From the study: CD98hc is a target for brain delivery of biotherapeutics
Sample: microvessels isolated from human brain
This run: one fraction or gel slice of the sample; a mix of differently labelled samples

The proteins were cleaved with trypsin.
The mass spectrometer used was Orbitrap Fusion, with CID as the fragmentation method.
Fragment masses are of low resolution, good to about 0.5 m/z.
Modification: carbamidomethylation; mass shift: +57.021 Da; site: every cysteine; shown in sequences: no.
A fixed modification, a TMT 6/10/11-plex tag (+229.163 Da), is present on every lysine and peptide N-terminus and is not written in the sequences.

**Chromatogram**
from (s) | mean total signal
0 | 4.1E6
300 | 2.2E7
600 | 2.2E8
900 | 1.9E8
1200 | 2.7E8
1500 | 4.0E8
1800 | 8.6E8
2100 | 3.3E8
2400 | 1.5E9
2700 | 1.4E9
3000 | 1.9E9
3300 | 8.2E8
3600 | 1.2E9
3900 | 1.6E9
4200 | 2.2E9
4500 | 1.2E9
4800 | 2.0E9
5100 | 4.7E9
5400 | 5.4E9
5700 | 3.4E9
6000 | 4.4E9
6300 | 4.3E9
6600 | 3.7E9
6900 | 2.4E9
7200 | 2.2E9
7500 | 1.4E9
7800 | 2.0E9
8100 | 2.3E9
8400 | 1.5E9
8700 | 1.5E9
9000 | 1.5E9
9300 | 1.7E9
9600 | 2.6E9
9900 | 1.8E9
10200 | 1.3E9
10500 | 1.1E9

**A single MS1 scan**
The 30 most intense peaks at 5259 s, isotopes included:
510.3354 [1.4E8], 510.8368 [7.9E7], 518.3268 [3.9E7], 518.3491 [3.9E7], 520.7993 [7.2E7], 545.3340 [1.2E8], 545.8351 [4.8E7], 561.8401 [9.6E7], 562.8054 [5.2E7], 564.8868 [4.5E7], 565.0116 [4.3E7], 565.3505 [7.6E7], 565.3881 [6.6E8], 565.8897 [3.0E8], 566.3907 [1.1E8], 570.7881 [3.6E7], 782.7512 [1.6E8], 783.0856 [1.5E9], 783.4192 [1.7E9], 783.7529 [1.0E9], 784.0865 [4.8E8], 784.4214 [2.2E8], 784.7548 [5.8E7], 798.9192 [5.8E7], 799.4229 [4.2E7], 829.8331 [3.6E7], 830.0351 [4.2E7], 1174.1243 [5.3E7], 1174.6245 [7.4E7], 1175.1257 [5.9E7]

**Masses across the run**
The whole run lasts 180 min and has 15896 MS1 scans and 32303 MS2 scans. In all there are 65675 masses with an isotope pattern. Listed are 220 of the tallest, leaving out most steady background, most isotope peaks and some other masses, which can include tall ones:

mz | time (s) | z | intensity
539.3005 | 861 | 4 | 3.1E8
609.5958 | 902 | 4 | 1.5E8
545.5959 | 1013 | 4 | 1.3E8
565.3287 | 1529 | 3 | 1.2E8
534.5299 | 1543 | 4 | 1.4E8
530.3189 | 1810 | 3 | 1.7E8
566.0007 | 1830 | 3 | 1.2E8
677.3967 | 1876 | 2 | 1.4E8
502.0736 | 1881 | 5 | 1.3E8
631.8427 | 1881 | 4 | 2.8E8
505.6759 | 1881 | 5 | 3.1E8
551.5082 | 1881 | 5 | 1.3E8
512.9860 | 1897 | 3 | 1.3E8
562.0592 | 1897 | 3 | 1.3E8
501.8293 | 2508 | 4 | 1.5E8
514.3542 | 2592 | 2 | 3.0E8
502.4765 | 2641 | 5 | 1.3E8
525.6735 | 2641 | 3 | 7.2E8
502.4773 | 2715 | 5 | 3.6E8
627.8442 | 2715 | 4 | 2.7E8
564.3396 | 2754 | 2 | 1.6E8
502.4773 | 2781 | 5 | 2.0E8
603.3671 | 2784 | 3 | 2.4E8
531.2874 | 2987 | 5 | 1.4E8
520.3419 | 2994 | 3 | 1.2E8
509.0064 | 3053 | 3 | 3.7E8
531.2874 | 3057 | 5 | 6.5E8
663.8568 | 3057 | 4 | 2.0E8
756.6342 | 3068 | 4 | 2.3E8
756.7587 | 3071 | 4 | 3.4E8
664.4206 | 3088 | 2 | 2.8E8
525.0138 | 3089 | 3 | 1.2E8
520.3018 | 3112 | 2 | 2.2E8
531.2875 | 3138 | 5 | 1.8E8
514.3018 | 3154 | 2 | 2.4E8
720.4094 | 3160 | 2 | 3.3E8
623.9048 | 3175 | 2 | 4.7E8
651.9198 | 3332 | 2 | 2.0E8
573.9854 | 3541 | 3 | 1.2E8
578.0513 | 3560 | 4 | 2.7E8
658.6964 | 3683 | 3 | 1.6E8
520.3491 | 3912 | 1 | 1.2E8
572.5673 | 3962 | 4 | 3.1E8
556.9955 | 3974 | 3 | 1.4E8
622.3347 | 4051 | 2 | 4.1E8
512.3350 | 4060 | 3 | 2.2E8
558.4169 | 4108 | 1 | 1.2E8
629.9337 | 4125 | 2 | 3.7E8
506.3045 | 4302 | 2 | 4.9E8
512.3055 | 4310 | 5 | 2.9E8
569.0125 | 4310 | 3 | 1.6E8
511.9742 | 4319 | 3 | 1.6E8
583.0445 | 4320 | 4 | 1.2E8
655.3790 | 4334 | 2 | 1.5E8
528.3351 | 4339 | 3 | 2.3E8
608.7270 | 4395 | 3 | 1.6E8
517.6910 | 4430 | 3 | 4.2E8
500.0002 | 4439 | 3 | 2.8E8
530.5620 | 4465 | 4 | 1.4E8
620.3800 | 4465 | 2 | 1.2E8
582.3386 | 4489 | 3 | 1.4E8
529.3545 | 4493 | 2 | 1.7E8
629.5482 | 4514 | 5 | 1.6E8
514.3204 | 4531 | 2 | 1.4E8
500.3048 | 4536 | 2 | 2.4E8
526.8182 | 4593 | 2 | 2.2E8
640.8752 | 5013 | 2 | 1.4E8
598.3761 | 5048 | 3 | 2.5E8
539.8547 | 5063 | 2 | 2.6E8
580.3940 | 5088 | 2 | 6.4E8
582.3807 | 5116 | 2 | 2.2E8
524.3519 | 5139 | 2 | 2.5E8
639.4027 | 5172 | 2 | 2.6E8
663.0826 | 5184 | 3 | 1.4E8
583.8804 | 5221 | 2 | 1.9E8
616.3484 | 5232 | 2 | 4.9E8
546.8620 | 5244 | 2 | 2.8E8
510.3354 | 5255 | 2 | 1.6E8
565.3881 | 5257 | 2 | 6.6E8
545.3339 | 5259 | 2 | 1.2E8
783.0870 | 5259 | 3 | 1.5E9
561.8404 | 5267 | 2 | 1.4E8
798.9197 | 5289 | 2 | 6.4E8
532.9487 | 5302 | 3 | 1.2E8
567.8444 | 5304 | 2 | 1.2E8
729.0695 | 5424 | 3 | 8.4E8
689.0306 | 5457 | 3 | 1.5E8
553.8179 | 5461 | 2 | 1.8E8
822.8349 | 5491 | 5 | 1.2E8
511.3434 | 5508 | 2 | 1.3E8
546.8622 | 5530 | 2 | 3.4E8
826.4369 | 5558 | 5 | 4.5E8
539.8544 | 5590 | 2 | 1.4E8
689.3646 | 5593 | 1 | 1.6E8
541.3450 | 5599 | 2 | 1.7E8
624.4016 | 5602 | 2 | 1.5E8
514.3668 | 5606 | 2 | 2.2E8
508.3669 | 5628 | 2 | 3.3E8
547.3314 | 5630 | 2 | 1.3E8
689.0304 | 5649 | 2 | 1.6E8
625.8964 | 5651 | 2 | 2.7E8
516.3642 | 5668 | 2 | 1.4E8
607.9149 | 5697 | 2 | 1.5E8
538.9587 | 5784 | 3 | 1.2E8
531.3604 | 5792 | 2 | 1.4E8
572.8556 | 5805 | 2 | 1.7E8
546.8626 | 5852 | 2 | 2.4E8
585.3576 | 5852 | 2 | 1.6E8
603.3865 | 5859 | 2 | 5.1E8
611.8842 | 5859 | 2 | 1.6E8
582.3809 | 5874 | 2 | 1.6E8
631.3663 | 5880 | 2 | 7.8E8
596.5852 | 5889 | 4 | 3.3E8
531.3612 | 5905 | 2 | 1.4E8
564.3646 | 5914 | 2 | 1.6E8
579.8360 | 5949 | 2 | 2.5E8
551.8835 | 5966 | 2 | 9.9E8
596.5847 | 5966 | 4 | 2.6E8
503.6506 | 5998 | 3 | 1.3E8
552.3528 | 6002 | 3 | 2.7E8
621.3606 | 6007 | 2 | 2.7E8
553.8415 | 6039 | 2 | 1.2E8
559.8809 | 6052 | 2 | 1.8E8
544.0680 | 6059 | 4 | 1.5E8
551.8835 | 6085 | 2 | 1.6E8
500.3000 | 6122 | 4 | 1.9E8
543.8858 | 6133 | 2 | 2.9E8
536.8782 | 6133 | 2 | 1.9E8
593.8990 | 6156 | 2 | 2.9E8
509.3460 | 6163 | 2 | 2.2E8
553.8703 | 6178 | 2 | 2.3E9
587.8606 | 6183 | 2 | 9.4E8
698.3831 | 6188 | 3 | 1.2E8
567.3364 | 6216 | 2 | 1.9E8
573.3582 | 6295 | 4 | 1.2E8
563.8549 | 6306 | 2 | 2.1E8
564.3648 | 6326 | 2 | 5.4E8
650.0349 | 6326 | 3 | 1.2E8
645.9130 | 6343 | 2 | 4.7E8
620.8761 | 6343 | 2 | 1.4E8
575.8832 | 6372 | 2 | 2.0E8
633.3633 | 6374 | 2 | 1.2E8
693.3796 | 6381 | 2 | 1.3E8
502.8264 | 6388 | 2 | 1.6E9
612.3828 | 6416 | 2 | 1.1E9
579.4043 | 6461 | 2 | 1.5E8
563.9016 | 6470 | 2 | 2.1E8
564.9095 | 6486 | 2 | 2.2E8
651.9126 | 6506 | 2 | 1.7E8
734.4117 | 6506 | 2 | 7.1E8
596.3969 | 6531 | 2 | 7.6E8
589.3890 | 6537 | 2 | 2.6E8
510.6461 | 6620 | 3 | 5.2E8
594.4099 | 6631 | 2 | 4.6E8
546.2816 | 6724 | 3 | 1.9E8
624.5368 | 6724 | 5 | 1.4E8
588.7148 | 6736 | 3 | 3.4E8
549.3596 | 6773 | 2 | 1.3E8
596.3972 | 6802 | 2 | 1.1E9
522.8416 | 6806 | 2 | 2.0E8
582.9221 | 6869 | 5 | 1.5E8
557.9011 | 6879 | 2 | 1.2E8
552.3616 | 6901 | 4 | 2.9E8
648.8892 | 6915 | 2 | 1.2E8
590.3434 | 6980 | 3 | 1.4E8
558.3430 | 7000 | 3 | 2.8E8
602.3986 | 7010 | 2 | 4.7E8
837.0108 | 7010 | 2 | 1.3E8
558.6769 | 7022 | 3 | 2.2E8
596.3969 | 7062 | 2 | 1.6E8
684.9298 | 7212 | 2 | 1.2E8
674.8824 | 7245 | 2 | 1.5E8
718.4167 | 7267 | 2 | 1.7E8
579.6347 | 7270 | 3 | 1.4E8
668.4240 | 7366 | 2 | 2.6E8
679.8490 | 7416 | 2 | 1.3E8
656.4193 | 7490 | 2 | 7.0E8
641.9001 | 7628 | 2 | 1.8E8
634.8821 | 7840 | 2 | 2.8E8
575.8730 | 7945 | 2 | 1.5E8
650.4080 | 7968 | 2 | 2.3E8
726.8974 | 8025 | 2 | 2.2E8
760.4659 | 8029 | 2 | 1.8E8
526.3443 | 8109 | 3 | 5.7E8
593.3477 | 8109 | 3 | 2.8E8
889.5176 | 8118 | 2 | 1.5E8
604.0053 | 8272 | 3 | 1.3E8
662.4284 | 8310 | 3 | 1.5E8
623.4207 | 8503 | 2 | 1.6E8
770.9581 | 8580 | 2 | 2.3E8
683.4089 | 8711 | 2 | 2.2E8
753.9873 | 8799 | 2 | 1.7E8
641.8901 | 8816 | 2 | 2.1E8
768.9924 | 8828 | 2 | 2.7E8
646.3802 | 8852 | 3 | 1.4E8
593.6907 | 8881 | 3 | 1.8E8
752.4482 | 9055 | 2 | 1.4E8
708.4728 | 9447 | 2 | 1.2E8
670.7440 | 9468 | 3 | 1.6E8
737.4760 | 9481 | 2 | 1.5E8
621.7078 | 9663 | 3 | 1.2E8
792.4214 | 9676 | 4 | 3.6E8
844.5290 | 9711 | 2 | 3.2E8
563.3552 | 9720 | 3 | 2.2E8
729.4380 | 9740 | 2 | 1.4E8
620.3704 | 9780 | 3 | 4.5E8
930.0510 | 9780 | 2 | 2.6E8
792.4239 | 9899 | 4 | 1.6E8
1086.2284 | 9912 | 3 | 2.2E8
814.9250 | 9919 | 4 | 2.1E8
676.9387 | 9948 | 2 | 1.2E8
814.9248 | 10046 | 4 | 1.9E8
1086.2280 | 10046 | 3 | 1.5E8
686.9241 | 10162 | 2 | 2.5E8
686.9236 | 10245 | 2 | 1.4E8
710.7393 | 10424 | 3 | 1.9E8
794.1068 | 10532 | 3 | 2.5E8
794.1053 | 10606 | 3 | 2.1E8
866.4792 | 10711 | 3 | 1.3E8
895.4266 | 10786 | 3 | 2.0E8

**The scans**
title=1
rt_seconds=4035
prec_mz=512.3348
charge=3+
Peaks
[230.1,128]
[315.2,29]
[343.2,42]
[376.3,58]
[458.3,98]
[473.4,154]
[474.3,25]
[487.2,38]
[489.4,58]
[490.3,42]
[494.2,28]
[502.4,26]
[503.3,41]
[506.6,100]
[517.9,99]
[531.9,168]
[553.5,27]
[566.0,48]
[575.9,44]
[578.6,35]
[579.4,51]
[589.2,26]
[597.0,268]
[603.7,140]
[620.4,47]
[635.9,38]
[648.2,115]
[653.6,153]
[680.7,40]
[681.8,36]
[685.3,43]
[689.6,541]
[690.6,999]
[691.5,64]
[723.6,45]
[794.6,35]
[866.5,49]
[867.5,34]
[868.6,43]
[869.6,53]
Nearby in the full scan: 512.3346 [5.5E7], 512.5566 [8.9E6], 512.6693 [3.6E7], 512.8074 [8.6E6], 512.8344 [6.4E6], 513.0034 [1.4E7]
Candidates: {"LSQKFPK": "secure, 99%"}
Protein: Albumin (ALB, P02769, Bos taurus), a common contaminant
Annotated peaks:
597.0,y(6)++
531.9,b(5)++
473.4,y(2)
506.6,precursor-H2O+++
458.3,b(4)++
489.4,y(4)++
376.3,y(1)
620.4,y(3)
343.2,b(1)
315.2,a(1)
553.5,y(5)++
474.3,y(2) isotope

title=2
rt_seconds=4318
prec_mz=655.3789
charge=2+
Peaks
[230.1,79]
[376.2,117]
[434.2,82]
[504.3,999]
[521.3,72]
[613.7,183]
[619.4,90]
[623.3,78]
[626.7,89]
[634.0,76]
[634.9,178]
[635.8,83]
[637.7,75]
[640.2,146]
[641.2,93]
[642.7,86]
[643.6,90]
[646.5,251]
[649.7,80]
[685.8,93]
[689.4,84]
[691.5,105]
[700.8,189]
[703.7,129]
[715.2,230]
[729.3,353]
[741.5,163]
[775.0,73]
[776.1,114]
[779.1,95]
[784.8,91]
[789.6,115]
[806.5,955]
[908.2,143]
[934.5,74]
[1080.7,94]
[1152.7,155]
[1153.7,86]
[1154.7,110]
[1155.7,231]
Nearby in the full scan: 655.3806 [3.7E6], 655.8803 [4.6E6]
Candidates: {"GFSGLDGAK": "secure, 99%"}
Protein: Collagen alpha-1(I) chain (COL1A1, P02452)
Annotated peaks:
504.3,y(3)
806.5,b(6)
646.5,precursor-H2O++
376.2,y(1)
789.6,y(6)
691.5,b(5)
619.4,y(4)
434.2,b(2)
934.5,b(8)
521.3,b(3)

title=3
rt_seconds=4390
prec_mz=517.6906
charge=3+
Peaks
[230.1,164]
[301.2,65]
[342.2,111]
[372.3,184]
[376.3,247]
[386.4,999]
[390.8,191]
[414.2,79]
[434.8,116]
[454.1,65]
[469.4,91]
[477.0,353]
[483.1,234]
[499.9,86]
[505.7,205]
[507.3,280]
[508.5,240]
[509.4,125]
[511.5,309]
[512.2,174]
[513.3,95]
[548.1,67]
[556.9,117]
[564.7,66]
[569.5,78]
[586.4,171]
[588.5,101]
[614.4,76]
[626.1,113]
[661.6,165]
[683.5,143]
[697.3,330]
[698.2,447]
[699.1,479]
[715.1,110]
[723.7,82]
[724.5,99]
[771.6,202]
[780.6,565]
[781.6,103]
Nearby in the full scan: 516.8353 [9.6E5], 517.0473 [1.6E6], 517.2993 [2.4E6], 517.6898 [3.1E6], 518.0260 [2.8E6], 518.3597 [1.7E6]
Candidates: {"ALKPPPIK": "secure, 99%"}
Protein: X-ray repair cross-complementing protein 6 (XRCC6, P12956)
Annotated peaks:
386.4,a(2)
780.6,y(5)
376.3,y(1)
771.6,b(3)
390.8,y(5)++
586.4,y(3)
683.5,y(4)
434.8,b(4)++
626.1,y(7)++
342.2,y(4)++
781.6,y(5) isotope
588.5,b(7)++
414.2,b(2)
301.2,b(1)

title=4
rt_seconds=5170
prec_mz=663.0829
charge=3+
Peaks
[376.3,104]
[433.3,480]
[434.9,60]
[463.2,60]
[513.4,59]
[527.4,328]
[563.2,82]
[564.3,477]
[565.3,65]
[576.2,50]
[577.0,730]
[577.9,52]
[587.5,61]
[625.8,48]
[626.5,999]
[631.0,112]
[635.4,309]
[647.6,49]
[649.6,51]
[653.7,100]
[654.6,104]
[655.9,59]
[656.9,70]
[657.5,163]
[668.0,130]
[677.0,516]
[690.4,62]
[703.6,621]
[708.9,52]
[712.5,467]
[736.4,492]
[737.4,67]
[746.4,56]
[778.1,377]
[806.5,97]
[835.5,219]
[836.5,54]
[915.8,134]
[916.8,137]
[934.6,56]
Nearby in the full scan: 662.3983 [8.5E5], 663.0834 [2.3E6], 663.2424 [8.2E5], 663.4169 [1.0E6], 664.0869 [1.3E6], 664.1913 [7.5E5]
Candidates: {"KPIAGQVVTAMGK": "secure, 99%"}
Protein: Paxillin (PXN, P49023)
Annotated peaks:
626.5,b(8)++
577.0,b(7)++
703.6,b(10)-H2O++
677.0,b(9)++
736.4,y(5)
433.3,y(2)
564.3,y(3)
712.5,b(10)++
778.1,b(11)++
527.4,b(6)++
635.4,y(4)
835.5,y(6)
668.0,b(9)-H2O++
376.3,y(1)
806.5,b(12)++
737.4,y(5) isotope
565.3,y(3) isotope
587.5,b(1)
434.9,b(4)++
934.6,y(7)
836.5,y(6) isotope

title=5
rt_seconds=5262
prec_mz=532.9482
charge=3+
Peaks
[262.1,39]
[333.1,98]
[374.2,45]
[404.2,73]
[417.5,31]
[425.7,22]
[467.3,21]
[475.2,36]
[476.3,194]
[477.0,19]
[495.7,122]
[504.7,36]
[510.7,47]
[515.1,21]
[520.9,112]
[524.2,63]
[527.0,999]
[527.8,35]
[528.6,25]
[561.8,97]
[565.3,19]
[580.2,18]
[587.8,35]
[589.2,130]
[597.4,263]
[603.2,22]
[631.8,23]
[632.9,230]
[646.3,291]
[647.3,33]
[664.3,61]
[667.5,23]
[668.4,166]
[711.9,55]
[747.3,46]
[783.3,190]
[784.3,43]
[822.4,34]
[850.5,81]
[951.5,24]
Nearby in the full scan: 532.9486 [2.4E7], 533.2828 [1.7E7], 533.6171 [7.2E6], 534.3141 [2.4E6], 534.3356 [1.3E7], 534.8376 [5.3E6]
Candidates: {"VFTSWTGGGAAASR": "secure, 99%"}
Protein: Protease 1 (P15636, Achromobacter lyticus), a common contaminant
Annotated peaks:
527.0,precursor-H2O+++
646.3,y(8)
597.4,b(10)++
632.9,b(11)++
476.3,b(2)
668.4,b(12)++
589.2,y(7)
495.7,b(7)-H2O++
333.1,y(3)
561.8,b(9)++ or y(12)++
850.5,b(5)
404.2,y(4)
664.3,b(4)
711.9,b(13)++
510.7,y(11)++
747.3,y(9)
374.2,y(9)++
262.1,y(2)
504.7,b(7)++
475.2,y(5)
822.4,a(5)
647.3,y(8) isotope
951.5,b(6)
467.3,y(10)++

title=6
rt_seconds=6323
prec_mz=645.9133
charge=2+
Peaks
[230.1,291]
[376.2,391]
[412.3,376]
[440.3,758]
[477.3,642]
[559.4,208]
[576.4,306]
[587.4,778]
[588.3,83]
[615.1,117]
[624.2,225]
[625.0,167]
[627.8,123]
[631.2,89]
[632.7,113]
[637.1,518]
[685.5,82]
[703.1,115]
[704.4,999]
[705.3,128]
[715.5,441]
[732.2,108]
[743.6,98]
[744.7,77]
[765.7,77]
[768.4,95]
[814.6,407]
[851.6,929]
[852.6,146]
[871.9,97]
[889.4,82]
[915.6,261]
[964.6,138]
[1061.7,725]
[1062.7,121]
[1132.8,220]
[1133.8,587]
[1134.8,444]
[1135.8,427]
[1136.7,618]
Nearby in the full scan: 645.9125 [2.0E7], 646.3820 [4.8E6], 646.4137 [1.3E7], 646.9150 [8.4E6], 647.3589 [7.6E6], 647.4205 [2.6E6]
Candidates: {"PLFGAVTK": "secure, 99%"}
Protein: Fibrillin-1 (FBN1, P35555)
Annotated peaks:
704.4,y(5)
851.6,y(6)
587.4,b(3)
440.3,b(2)
477.3,y(2)
637.1,precursor-H2O++
715.5,b(5)
814.6,b(6)
376.2,y(1)
412.3,a(2)
576.4,y(3)
915.6,b(7)
559.4,a(3) or y(3)-NH3
852.6,y(6) isotope
964.6,y(7)
705.3,y(5) isotope
588.3,b(3) isotope

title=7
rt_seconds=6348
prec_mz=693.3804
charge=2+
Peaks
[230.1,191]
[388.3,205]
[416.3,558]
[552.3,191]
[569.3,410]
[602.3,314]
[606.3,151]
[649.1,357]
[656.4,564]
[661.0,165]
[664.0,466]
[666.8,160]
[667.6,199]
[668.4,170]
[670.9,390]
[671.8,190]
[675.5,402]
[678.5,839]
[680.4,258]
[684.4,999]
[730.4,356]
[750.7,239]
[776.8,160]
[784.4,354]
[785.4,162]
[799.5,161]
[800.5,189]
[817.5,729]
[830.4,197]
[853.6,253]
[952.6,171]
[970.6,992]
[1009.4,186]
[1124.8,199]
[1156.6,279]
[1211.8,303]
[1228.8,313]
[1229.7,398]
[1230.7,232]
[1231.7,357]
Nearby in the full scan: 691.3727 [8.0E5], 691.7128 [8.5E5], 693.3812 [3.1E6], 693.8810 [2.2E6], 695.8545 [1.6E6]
Candidates: {"WWQSPPLSR": "secure, 99%"}
Protein: Laminin subunit alpha-5 (LAMA5, O15230)
Annotated peaks:
684.4,precursor-H2O++
970.6,y(8)
817.5,b(4)
656.4,y(6)
416.3,b(1)
569.3,y(5)
730.4,b(3)
784.4,y(7)
602.3,b(2)
1211.8,b(8)
388.3,a(1)
552.3,y(5)-NH3
800.5,b(4)-NH3
952.6,y(8)-H2O
785.4,y(7) isotope
799.5,b(4)-H2O

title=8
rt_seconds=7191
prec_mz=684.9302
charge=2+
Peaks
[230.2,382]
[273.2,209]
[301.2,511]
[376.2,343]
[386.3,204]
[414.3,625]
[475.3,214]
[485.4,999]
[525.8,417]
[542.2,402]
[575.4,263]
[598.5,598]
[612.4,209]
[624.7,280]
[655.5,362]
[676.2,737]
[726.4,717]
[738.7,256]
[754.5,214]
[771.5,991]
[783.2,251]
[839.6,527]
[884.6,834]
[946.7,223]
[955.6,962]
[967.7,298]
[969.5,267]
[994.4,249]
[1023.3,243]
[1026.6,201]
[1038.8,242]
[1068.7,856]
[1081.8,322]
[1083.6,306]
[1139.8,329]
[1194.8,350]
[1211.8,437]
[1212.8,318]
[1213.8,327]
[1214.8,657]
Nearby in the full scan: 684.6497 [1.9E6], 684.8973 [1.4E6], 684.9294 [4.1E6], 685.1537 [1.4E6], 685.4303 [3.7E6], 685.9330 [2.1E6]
Candidates: {"ALALGALQNIR": "secure, 99%"}
Protein: Collagen alpha-1(XII) chain (COL12A1, Q99715)
Annotated peaks:
485.4,b(3)
771.5,y(7)
955.6,y(9)
1068.7,y(10)
884.6,y(8)
676.2,precursor-H2O++
726.4,b(6)
414.3,b(2)
598.5,b(4)
839.6,b(7)
301.2,b(1)
655.5,b(5)
1194.8,b(10)
1081.8,b(9)
967.7,b(8)
754.5,y(7)-NH3
273.2,a(1)
386.3,a(2)

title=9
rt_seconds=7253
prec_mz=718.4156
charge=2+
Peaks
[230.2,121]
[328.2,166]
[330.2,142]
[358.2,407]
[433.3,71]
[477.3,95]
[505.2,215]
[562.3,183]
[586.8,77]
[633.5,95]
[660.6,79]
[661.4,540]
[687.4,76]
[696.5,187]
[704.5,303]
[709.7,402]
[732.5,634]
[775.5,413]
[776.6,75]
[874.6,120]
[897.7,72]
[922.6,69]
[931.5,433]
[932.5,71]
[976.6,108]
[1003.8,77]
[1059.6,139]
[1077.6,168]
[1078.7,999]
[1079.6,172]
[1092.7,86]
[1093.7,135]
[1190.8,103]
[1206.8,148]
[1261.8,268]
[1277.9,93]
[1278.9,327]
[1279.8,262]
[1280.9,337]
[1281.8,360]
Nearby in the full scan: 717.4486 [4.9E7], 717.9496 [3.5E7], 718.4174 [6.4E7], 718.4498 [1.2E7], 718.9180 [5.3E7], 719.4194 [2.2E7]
Candidates: {"QFGVAPFTIAR": "secure, 99%"}
Protein: Collagen alpha-3(VI) chain (COL6A3, P12111)
Annotated peaks:
1078.7,y(10)
732.5,b(5)
661.4,b(4)
931.5,y(9)
775.5,y(7)
358.2,b(1)
709.7,precursor-H2O++
704.5,y(6)
1261.8,b(10)
505.2,b(2)
562.3,b(3)
1079.6,y(10) isotope
1077.6,b(8)
330.2,a(1)
1059.6,b(8)-H2O
874.6,y(8)
976.6,b(7)
1190.8,b(9)
633.5,a(4)
477.3,a(2)
687.4,y(6)-NH3
776.6,y(7) isotope
932.5,y(9) isotope

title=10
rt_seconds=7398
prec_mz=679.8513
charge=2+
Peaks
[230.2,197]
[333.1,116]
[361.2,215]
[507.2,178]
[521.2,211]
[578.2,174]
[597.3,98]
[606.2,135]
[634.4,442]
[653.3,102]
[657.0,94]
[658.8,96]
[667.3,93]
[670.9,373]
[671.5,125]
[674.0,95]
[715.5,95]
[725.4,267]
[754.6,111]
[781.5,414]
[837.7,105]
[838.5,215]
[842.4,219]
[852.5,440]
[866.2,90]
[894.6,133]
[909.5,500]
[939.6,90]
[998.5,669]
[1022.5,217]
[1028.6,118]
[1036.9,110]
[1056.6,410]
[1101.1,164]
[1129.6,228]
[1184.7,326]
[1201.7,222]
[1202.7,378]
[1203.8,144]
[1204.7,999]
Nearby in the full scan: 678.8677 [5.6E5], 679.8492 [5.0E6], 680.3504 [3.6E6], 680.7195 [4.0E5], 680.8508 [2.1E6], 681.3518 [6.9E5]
Candidates: {"MCLFAGFQR": "secure, 99%"}
Protein: Heterogeneous nuclear ribonucleoprotein U (HNRNPU, Q00839)
Annotated peaks:
998.5,y(8)
909.5,b(6)
634.4,b(3)
852.5,b(5)
781.5,b(4)
1056.6,b(7)
670.9,precursor-H2O++
1184.7,b(8)
725.4,y(6)
361.2,b(1)
838.5,y(7)
521.2,b(2)
507.2,y(4)
578.2,y(5)
606.2,a(3)
1028.6,a(7)
333.1,a(1)

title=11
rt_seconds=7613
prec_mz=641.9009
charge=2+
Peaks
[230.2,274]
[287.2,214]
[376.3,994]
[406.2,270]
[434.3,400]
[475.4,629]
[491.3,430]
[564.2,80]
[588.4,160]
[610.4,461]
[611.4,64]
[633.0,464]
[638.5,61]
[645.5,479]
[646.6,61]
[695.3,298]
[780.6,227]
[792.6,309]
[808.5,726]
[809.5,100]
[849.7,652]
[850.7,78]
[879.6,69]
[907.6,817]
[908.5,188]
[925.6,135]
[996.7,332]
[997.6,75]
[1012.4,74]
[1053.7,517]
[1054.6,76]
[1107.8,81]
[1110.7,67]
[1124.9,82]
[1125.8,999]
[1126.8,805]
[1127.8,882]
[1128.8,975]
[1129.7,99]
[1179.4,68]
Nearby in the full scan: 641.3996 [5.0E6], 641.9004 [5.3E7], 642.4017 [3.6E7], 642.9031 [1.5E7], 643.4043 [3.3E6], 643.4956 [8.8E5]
Candidates: {"GFGFGLVK": "secure, 99%"}
Protein: Non-selective voltage-gated ion channel VDAC2 (VDAC2, P45880)
Annotated peaks:
376.3,y(1)
907.6,b(7)
808.5,b(6)
849.7,y(6)
475.4,y(2)
645.5,y(4)
633.0,precursor-H2O++
491.3,b(3)
434.3,b(2)
996.7,y(7)
792.6,y(5)
695.3,b(5)
406.2,a(2)
287.2,b(1)
908.5,b(7) isotope
588.4,y(3)
809.5,b(6) isotope
850.7,y(6) isotope
997.6,y(7) isotope
879.6,a(7)
646.6,y(4) isotope
638.5,b(4)

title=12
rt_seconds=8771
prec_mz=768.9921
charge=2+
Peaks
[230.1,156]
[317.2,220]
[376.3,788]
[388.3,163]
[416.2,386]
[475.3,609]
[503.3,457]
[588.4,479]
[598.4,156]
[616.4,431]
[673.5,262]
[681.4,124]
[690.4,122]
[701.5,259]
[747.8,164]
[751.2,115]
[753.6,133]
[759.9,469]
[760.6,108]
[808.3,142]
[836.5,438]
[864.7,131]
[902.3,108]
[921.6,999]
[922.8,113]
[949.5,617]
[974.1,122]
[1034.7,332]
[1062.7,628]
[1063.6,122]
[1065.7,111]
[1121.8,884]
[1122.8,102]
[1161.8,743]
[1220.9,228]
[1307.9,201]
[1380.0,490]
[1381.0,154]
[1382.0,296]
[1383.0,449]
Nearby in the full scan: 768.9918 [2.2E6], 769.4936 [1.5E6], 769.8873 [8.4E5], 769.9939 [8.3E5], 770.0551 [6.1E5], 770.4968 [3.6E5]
Candidates: {"SVSIGYLLVK": "secure, 99%"}
Protein: Collagen alpha-2(IV) chain (COL4A2, P08572)
Annotated peaks:
921.6,y(6)
1121.8,y(8)
376.3,y(1)
1161.8,b(9)
1062.7,b(8)
949.5,b(7)
475.3,a(3) or y(2)
588.4,y(3)
759.9,precursor-H2O++
503.3,b(3)
836.5,b(6)
616.4,b(4)
416.2,b(2)
1034.7,y(7)
673.5,b(5)
701.5,y(4)
1220.9,y(9)
317.2,b(1)
388.3,a(2)
598.4,b(4)-H2O
864.7,y(5)
1063.6,b(8) isotope
922.8,y(6) isotope
1122.8,y(8) isotope

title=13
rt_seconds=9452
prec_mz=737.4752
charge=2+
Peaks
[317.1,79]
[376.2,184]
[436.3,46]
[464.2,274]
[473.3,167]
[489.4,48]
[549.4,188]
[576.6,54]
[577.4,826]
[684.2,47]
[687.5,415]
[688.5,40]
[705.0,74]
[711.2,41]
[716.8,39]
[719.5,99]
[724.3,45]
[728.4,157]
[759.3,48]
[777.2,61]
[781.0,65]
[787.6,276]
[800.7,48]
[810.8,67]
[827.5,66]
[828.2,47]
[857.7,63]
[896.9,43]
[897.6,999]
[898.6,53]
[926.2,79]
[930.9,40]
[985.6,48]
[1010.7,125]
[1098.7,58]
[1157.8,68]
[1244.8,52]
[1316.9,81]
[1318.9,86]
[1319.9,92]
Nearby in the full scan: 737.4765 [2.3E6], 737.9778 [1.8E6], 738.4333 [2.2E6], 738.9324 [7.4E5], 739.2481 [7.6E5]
Candidates: {"SFLPLPTIK": "secure, 99%"}
Protein: Basement membrane-specific heparan sulfate proteoglycan core protein (HSPG2, P98160)
Annotated peaks:
897.6,y(6)
577.4,b(3)
687.5,y(4)
787.6,b(5)
464.2,b(2)
549.4,a(3)
376.2,y(1)
728.4,precursor-H2O++
1010.7,y(7)
317.1,b(1)
1157.8,y(8)
1098.7,b(8)
898.6,y(6) isotope
489.4,y(2)
985.6,b(7)
436.3,a(2)
688.5,y(4) isotope

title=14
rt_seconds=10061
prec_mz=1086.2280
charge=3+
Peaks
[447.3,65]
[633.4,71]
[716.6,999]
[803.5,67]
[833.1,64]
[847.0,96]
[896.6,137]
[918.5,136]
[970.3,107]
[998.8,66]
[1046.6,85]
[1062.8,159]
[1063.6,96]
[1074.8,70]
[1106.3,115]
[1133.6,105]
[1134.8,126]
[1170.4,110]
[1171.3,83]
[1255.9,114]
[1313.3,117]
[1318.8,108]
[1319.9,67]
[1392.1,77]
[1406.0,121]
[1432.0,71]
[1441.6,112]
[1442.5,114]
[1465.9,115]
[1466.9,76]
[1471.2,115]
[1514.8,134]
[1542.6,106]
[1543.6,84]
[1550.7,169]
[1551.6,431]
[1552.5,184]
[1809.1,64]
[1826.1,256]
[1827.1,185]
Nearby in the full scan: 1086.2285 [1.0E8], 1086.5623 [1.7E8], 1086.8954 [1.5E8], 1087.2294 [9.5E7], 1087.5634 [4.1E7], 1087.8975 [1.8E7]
Candidates: {"SGPFGQIFRPDNFVFGQSGAGNNWAK": "secure, 99%"}
Protein: Tubulin beta-4B chain (TUBB4B, P68371) (or a close relative)
Annotated peaks:
716.6,b(11)++
1826.1,y(15)
1827.1,y(15) isotope
1062.8,b(17)++
896.6,b(14)++
918.5,y(6)
1134.8,b(19)++
1406.0,b(24)++
1106.3,b(18)++
1465.9,y(12)
1471.2,y(25)++
1255.9,b(22)++
1442.5,y(24)++
1441.6,b(25)++
1170.4,b(20)++
1318.8,y(11)
970.3,b(15)++
1133.6,y(9)
847.0,b(13)++
1046.6,y(8)
1466.9,y(12) isotope
633.4,y(3)
1432.0,b(11)
803.5,b(6)
1319.9,y(11) isotope
998.8,b(16)++
447.3,y(2)
1809.1,y(15)-NH3

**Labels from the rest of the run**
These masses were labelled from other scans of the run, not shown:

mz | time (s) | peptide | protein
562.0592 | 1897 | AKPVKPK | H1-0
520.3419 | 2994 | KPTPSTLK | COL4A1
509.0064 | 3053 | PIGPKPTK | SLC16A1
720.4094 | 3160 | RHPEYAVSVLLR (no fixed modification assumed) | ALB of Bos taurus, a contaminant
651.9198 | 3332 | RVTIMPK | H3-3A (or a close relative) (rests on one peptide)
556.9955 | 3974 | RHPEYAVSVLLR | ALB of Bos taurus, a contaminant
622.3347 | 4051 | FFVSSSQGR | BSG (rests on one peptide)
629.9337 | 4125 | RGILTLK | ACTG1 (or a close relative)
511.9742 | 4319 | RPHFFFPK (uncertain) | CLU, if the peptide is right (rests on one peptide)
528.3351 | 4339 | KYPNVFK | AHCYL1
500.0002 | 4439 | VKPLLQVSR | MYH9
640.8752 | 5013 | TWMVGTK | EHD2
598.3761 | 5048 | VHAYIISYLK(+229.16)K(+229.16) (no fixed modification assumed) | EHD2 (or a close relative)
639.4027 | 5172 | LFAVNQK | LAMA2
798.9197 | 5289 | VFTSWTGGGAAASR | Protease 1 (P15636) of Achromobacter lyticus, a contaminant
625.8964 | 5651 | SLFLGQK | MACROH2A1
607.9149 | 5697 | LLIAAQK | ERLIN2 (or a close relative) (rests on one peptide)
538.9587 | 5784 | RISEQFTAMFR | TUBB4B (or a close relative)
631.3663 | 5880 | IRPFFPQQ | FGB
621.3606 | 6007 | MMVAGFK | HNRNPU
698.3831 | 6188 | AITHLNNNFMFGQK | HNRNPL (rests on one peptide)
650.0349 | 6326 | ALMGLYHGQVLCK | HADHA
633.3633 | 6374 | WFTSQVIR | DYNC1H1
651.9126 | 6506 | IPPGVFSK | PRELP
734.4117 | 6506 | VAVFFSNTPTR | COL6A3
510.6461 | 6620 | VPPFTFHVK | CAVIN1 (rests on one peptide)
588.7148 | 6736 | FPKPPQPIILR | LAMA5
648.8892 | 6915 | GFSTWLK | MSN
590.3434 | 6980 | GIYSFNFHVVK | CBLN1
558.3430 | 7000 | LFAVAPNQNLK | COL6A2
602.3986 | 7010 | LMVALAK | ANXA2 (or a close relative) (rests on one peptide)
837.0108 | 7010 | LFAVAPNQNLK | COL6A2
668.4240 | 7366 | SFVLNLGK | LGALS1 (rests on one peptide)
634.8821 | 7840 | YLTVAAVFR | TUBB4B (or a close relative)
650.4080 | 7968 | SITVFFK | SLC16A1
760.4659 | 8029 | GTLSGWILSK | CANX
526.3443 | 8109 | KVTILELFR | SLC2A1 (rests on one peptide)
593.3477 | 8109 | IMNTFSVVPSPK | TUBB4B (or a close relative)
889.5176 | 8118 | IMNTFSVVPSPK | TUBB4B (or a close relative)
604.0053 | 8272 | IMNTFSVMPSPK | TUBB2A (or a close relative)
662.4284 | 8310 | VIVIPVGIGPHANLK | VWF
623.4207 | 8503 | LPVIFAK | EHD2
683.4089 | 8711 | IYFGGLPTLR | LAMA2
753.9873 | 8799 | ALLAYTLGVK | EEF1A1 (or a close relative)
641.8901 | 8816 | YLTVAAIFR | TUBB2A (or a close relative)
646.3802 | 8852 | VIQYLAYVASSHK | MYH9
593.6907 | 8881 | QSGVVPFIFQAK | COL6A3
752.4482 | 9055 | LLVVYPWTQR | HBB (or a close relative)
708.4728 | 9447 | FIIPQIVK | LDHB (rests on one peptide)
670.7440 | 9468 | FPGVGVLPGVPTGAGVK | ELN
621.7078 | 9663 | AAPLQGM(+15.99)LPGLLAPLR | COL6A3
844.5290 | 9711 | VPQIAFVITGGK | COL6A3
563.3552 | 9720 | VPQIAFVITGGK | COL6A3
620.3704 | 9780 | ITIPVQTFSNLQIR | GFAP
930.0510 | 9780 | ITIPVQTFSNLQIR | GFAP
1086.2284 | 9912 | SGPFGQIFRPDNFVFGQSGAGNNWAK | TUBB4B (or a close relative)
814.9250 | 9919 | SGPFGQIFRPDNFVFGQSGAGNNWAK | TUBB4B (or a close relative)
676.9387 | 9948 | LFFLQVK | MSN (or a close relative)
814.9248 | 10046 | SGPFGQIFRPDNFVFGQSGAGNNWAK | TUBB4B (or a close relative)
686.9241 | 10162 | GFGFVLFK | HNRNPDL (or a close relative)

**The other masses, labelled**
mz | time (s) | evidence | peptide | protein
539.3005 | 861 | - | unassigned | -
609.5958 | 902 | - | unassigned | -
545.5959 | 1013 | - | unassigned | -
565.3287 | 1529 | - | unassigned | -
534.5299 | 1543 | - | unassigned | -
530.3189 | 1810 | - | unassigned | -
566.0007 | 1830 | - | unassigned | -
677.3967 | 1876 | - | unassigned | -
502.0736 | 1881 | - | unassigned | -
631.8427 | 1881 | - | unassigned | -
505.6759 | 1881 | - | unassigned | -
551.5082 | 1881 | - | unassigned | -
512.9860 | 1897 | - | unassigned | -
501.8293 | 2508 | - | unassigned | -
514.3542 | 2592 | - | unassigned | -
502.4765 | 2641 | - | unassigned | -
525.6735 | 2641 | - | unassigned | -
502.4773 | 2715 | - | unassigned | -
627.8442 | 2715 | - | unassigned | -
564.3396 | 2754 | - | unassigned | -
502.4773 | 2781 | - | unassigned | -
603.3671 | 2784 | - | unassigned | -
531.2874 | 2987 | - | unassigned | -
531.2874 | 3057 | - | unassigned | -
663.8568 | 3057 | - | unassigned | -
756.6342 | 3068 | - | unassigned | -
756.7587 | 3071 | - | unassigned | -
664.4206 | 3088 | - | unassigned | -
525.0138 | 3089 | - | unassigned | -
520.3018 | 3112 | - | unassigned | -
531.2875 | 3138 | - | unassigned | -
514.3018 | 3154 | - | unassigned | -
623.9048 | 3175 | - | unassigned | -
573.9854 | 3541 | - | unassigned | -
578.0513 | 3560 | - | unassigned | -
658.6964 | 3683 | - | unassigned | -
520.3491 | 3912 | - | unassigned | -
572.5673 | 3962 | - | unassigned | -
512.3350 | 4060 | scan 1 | LSQKFPK | ALB of Bos taurus, a contaminant
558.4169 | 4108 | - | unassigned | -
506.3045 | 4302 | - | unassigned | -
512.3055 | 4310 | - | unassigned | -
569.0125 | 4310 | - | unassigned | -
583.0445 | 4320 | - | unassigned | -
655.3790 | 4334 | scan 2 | GFSGLDGAK | COL1A1
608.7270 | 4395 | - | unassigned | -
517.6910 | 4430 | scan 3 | ALKPPPIK | XRCC6
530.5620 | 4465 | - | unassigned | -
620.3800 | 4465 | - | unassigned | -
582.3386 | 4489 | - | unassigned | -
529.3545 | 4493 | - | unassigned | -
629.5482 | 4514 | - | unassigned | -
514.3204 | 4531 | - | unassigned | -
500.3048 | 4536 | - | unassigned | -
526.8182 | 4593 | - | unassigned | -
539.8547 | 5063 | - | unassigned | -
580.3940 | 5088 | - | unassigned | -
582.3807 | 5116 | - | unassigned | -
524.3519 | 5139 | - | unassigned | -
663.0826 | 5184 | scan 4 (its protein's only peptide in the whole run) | KPIAGQVVTAMGK | PXN (rests on one peptide)
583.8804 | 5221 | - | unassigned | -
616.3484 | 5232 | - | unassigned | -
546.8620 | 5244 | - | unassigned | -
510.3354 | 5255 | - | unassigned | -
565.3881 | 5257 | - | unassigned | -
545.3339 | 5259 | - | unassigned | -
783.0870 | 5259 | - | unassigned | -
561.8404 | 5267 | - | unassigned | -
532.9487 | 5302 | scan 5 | VFTSWTGGGAAASR | Protease 1 (P15636) of Achromobacter lyticus, a contaminant
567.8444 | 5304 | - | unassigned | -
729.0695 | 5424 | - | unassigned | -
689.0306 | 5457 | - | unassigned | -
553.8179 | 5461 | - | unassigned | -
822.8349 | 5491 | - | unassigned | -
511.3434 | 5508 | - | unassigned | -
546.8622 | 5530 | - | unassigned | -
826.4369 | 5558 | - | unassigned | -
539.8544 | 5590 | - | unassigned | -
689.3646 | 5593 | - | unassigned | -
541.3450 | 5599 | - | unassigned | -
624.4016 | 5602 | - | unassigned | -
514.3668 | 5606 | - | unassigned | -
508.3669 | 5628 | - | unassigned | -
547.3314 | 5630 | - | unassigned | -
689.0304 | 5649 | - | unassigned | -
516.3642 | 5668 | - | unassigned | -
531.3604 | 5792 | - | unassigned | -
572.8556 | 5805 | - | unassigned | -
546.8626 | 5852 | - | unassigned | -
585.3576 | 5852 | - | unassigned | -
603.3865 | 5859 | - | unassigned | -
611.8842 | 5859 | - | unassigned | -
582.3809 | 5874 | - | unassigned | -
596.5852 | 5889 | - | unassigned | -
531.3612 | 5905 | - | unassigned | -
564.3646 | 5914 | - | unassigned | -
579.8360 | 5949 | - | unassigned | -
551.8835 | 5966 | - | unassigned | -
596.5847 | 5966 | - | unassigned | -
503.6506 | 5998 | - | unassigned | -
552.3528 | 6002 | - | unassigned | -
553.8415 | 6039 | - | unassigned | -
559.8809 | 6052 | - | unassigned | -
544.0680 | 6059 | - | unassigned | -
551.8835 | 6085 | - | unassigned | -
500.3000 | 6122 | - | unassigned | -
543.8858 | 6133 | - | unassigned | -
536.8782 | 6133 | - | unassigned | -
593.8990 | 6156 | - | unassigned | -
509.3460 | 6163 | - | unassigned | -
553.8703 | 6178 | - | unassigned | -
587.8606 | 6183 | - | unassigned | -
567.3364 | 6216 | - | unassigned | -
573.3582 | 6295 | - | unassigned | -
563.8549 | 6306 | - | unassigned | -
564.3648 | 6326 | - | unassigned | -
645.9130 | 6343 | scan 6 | PLFGAVTK | FBN1
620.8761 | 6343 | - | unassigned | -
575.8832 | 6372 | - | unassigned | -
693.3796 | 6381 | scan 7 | WWQSPPLSR | LAMA5
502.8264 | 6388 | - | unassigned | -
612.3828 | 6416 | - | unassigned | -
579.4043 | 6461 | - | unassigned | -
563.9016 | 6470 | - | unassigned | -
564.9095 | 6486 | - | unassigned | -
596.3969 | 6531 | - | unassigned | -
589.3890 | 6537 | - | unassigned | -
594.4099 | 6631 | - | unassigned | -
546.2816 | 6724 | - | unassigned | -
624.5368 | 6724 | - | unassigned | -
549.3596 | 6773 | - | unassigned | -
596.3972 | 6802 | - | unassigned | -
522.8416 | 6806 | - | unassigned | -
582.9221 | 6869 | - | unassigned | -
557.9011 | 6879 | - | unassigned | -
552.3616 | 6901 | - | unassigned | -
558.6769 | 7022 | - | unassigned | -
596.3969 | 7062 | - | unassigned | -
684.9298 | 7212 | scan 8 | ALALGALQNIR | COL12A1
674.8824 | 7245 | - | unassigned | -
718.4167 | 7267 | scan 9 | QFGVAPFTIAR | COL6A3
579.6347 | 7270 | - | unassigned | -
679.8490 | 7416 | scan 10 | MCLFAGFQR | HNRNPU
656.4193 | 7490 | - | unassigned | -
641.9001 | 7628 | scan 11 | GFGFGLVK | VDAC2
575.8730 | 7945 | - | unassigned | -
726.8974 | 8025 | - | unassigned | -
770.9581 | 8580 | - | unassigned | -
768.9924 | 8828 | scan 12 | SVSIGYLLVK | COL4A2
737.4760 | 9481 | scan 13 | SFLPLPTIK | HSPG2
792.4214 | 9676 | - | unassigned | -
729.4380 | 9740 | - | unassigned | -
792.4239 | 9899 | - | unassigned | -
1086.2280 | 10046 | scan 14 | SGPFGQIFRPDNFVFGQSGAGNNWAK | TUBB4B (or a close relative)
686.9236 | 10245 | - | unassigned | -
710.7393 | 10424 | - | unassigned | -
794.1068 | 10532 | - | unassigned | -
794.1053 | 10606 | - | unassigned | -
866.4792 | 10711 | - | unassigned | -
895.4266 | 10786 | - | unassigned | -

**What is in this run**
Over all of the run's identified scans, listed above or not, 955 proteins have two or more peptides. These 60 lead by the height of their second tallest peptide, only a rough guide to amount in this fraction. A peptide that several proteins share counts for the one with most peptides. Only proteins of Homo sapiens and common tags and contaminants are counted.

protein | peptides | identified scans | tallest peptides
Collagen alpha-3(VI) chain (COL6A3, P12111) | 41 | 74 | 7.1E8 5.3E8 3.9E8
Tubulin beta-4B chain (TUBB4B, P68371) | 31 | 119 | 8.3E8 4.1E8 2.8E8
Monocarboxylate transporter 1 (SLC16A1, P53985) | 3 | 3 | 3.7E8 2.3E8 1.5E6
Albumin (ALB, P02769, Bos taurus), a common contaminant | 43 | 79 | 3.3E8 2.2E8 1.4E8
Laminin subunit alpha-2 (LAMA2, P24043) | 13 | 21 | 2.6E8 2.2E8 6.5E7
Actin, cytoplasmic 2 (ACTG1, P63261) (or a close relative) | 15 | 27 | 3.7E8 1.6E8 6.3E7
EH domain-containing protein 2 (EHD2, Q9NZN4) | 12 | 17 | 2.5E8 1.6E8 1.4E8
Myosin-9 (MYH9, P35579) | 22 | 30 | 2.8E8 1.4E8 1.5E7
Hemoglobin subunit beta (HBB, P68871) | 4 | 7 | 2.0E8 1.4E8 3.2E7
Laminin subunit alpha-5 (LAMA5, O15230) | 22 | 35 | 3.4E8 1.3E8 1.3E8
Tubulin beta-2A chain (TUBB2A, Q13885) (or a close relative) | 4 | 17 | 2.1E8 1.3E8 1.4E7
ATP synthase F(1) complex subunit alpha, mitochondrial (ATP5F1A, P25705) | 6 | 12 | 4.0E8 1.3E8 3.1E7
Heterogeneous nuclear ribonucleoprotein U (HNRNPU, Q00839) | 8 | 11 | 2.7E8 1.3E8 1.4E7
Moesin (MSN, P26038) | 2 | 2 | 1.2E8 1.2E8
Collagen alpha-1(IV) chain (COL4A1, P02462) | 10 | 21 | 1.2E8 1.1E8 2.8E7
Collagen alpha-1(XII) chain (COL12A1, Q99715) | 7 | 10 | 1.2E8 1.1E8 6.8E7
Basement membrane-specific heparan sulfate proteoglycan core protein (HSPG2, P98160) | 44 | 66 | 1.5E8 9.7E7 6.2E7
Cerebellin-1 (CBLN1, P23435) | 3 | 4 | 1.4E8 9.2E7 4.4E7
Collagen alpha-1(I) chain (COL1A1, P02452) | 18 | 26 | 1.5E8 9.1E7 6.7E7
Collagen alpha-2(VI) chain (COL6A2, P12110) | 4 | 14 | 2.8E8 8.7E7 1.3E7
Synapsin-1 (SYN1, P17600) | 5 | 7 | 3.9E8 8.6E7 2.7E6
Prolargin (PRELP, P51888) | 3 | 6 | 1.7E8 7.3E7 5.1E7
Fibrillin-1 (FBN1, P35555) | 8 | 11 | 4.7E8 7.1E7 4.3E6
X-ray repair cross-complementing protein 6 (XRCC6, P12956) | 3 | 6 | 4.2E8 7.1E7 4.0E7
Calcium/calmodulin-dependent protein kinase type II subunit beta (CAMK2B, Q13554) | 4 | 6 | 8.1E7 7.0E7 1.3E7
Endoplasmin (HSP90B1, P14625) | 3 | 3 | 1.0E8 6.8E7 9.3E6
Laminin subunit beta-2 (LAMB2, P55268) | 7 | 12 | 1.0E8 6.5E7 3.2E7
Hemoglobin subunit alpha (HBA1, P69905) | 2 | 9 | 6.4E7 6.2E7
NADH-cytochrome b5 reductase 3 (CYB5R3, P00387) | 6 | 20 | 1.4E8 5.9E7 5.4E7
Myoferlin (MYOF, Q9NZM1) | 8 | 13 | 7.0E7 5.8E7 1.5E7
Talin-1 (TLN1, Q9Y490) | 5 | 12 | 7.5E7 5.5E7 1.8E7
von Willebrand factor A domain-containing protein 1 (VWA1, Q6PCB0) | 5 | 9 | 1.3E8 5.5E7 1.4E7
Clathrin heavy chain 1 (CLTC, Q00610) | 6 | 8 | 1.1E8 5.2E7 5.3E6
Tubulin beta-3 chain (TUBB3, Q13509) | 7 | 16 | 6.1E7 5.1E7 1.7E7
Tripeptidyl-peptidase 1 (TPP1, O14773) | 4 | 14 | 1.6E8 5.0E7 7.2E6
X-ray repair cross-complementing protein 5 (XRCC5, P13010) | 7 | 11 | 9.5E7 5.0E7 3.3E7
Filamin-A (FLNA, P21333) | 10 | 17 | 1.4E8 4.9E7 3.0E7
Fibronectin (FN1, P02751) | 9 | 12 | 5.7E7 4.9E7 8.0E6
Neutral alpha-glucosidase AB (GANAB, Q14697) | 6 | 8 | 6.0E7 4.9E7 2.5E7
Histone H1.0 (H1-0, P07305) | 3 | 5 | 1.3E8 4.7E7 2.3E7
Scaffold protein ILK (ILK, Q13418) | 3 | 6 | 5.1E7 4.4E7 1.9E7
Trifunctional enzyme subunit beta, mitochondrial (HADHB, P55084) | 5 | 7 | 4.3E7 4.3E7 1.9E7
Transcription intermediary factor 1-beta (TRIM28, Q13263) | 4 | 7 | 5.6E7 4.3E7 3.4E7
Heterogeneous nuclear ribonucleoprotein Q (SYNCRIP, O60506) (or a close relative) | 2 | 2 | 9.7E7 4.3E7
Cytoplasmic dynein 1 heavy chain 1 (DYNC1H1, Q14204) | 25 | 33 | 1.2E8 4.2E7 4.0E7
Spectrin alpha chain, non-erythrocytic 1 (SPTAN1, Q13813) | 8 | 12 | 5.0E7 4.2E7 3.0E7
Band 4.1-like protein 3 (EPB41L3, Q9Y2J2) | 3 | 6 | 1.1E8 4.1E7 5.1E6
Calnexin (CANX, P27824) | 2 | 3 | 1.8E8 4.1E7
Elongation factor 1-alpha 1 (EEF1A1, P68104) (or a close relative) | 8 | 12 | 1.7E8 4.0E7 8.2E6
Band 3 anion transport protein (SLC4A1, P02730) | 5 | 8 | 7.4E7 4.0E7 9.3E6
Non-selective voltage-gated ion channel VDAC2 (VDAC2, P45880) | 5 | 7 | 1.8E8 4.0E7 1.7E7
Protein 4.2 (EPB42, P16452) | 5 | 5 | 8.7E7 4.0E7 2.2E6
Inositol 1,4,5-trisphosphate-gated calcium channel ITPR1 (ITPR1, Q14643) | 8 | 14 | 4.5E7 3.7E7 2.8E7
Utrophin (UTRN, P46939) | 5 | 5 | 4.0E7 3.7E7 2.8E7
Isocitrate dehydrogenase [NADP], mitochondrial (IDH2, P48735) | 6 | 6 | 3.8E7 3.6E7 1.2E7
Tubulin alpha-1A chain (TUBA1A, Q71U36) (or a close relative) | 14 | 36 | 4.3E7 3.5E7 3.1E7
Carnitine O-palmitoyltransferase 1, liver isoform (CPT1A, P50416) | 6 | 10 | 5.2E7 3.4E7 1.5E7
Glutamate dehydrogenase 2, mitochondrial (GLUD2, P49448) (or a close relative) | 4 | 9 | 9.0E7 3.4E7 8.9E6
Heterogeneous nuclear ribonucleoprotein K (HNRNPK, P61978) | 3 | 7 | 9.6E7 3.4E7 6.4E5
AP-2 complex subunit mu (AP2M1, Q96CW1) | 8 | 16 | 4.1E7 3.3E7 2.1E7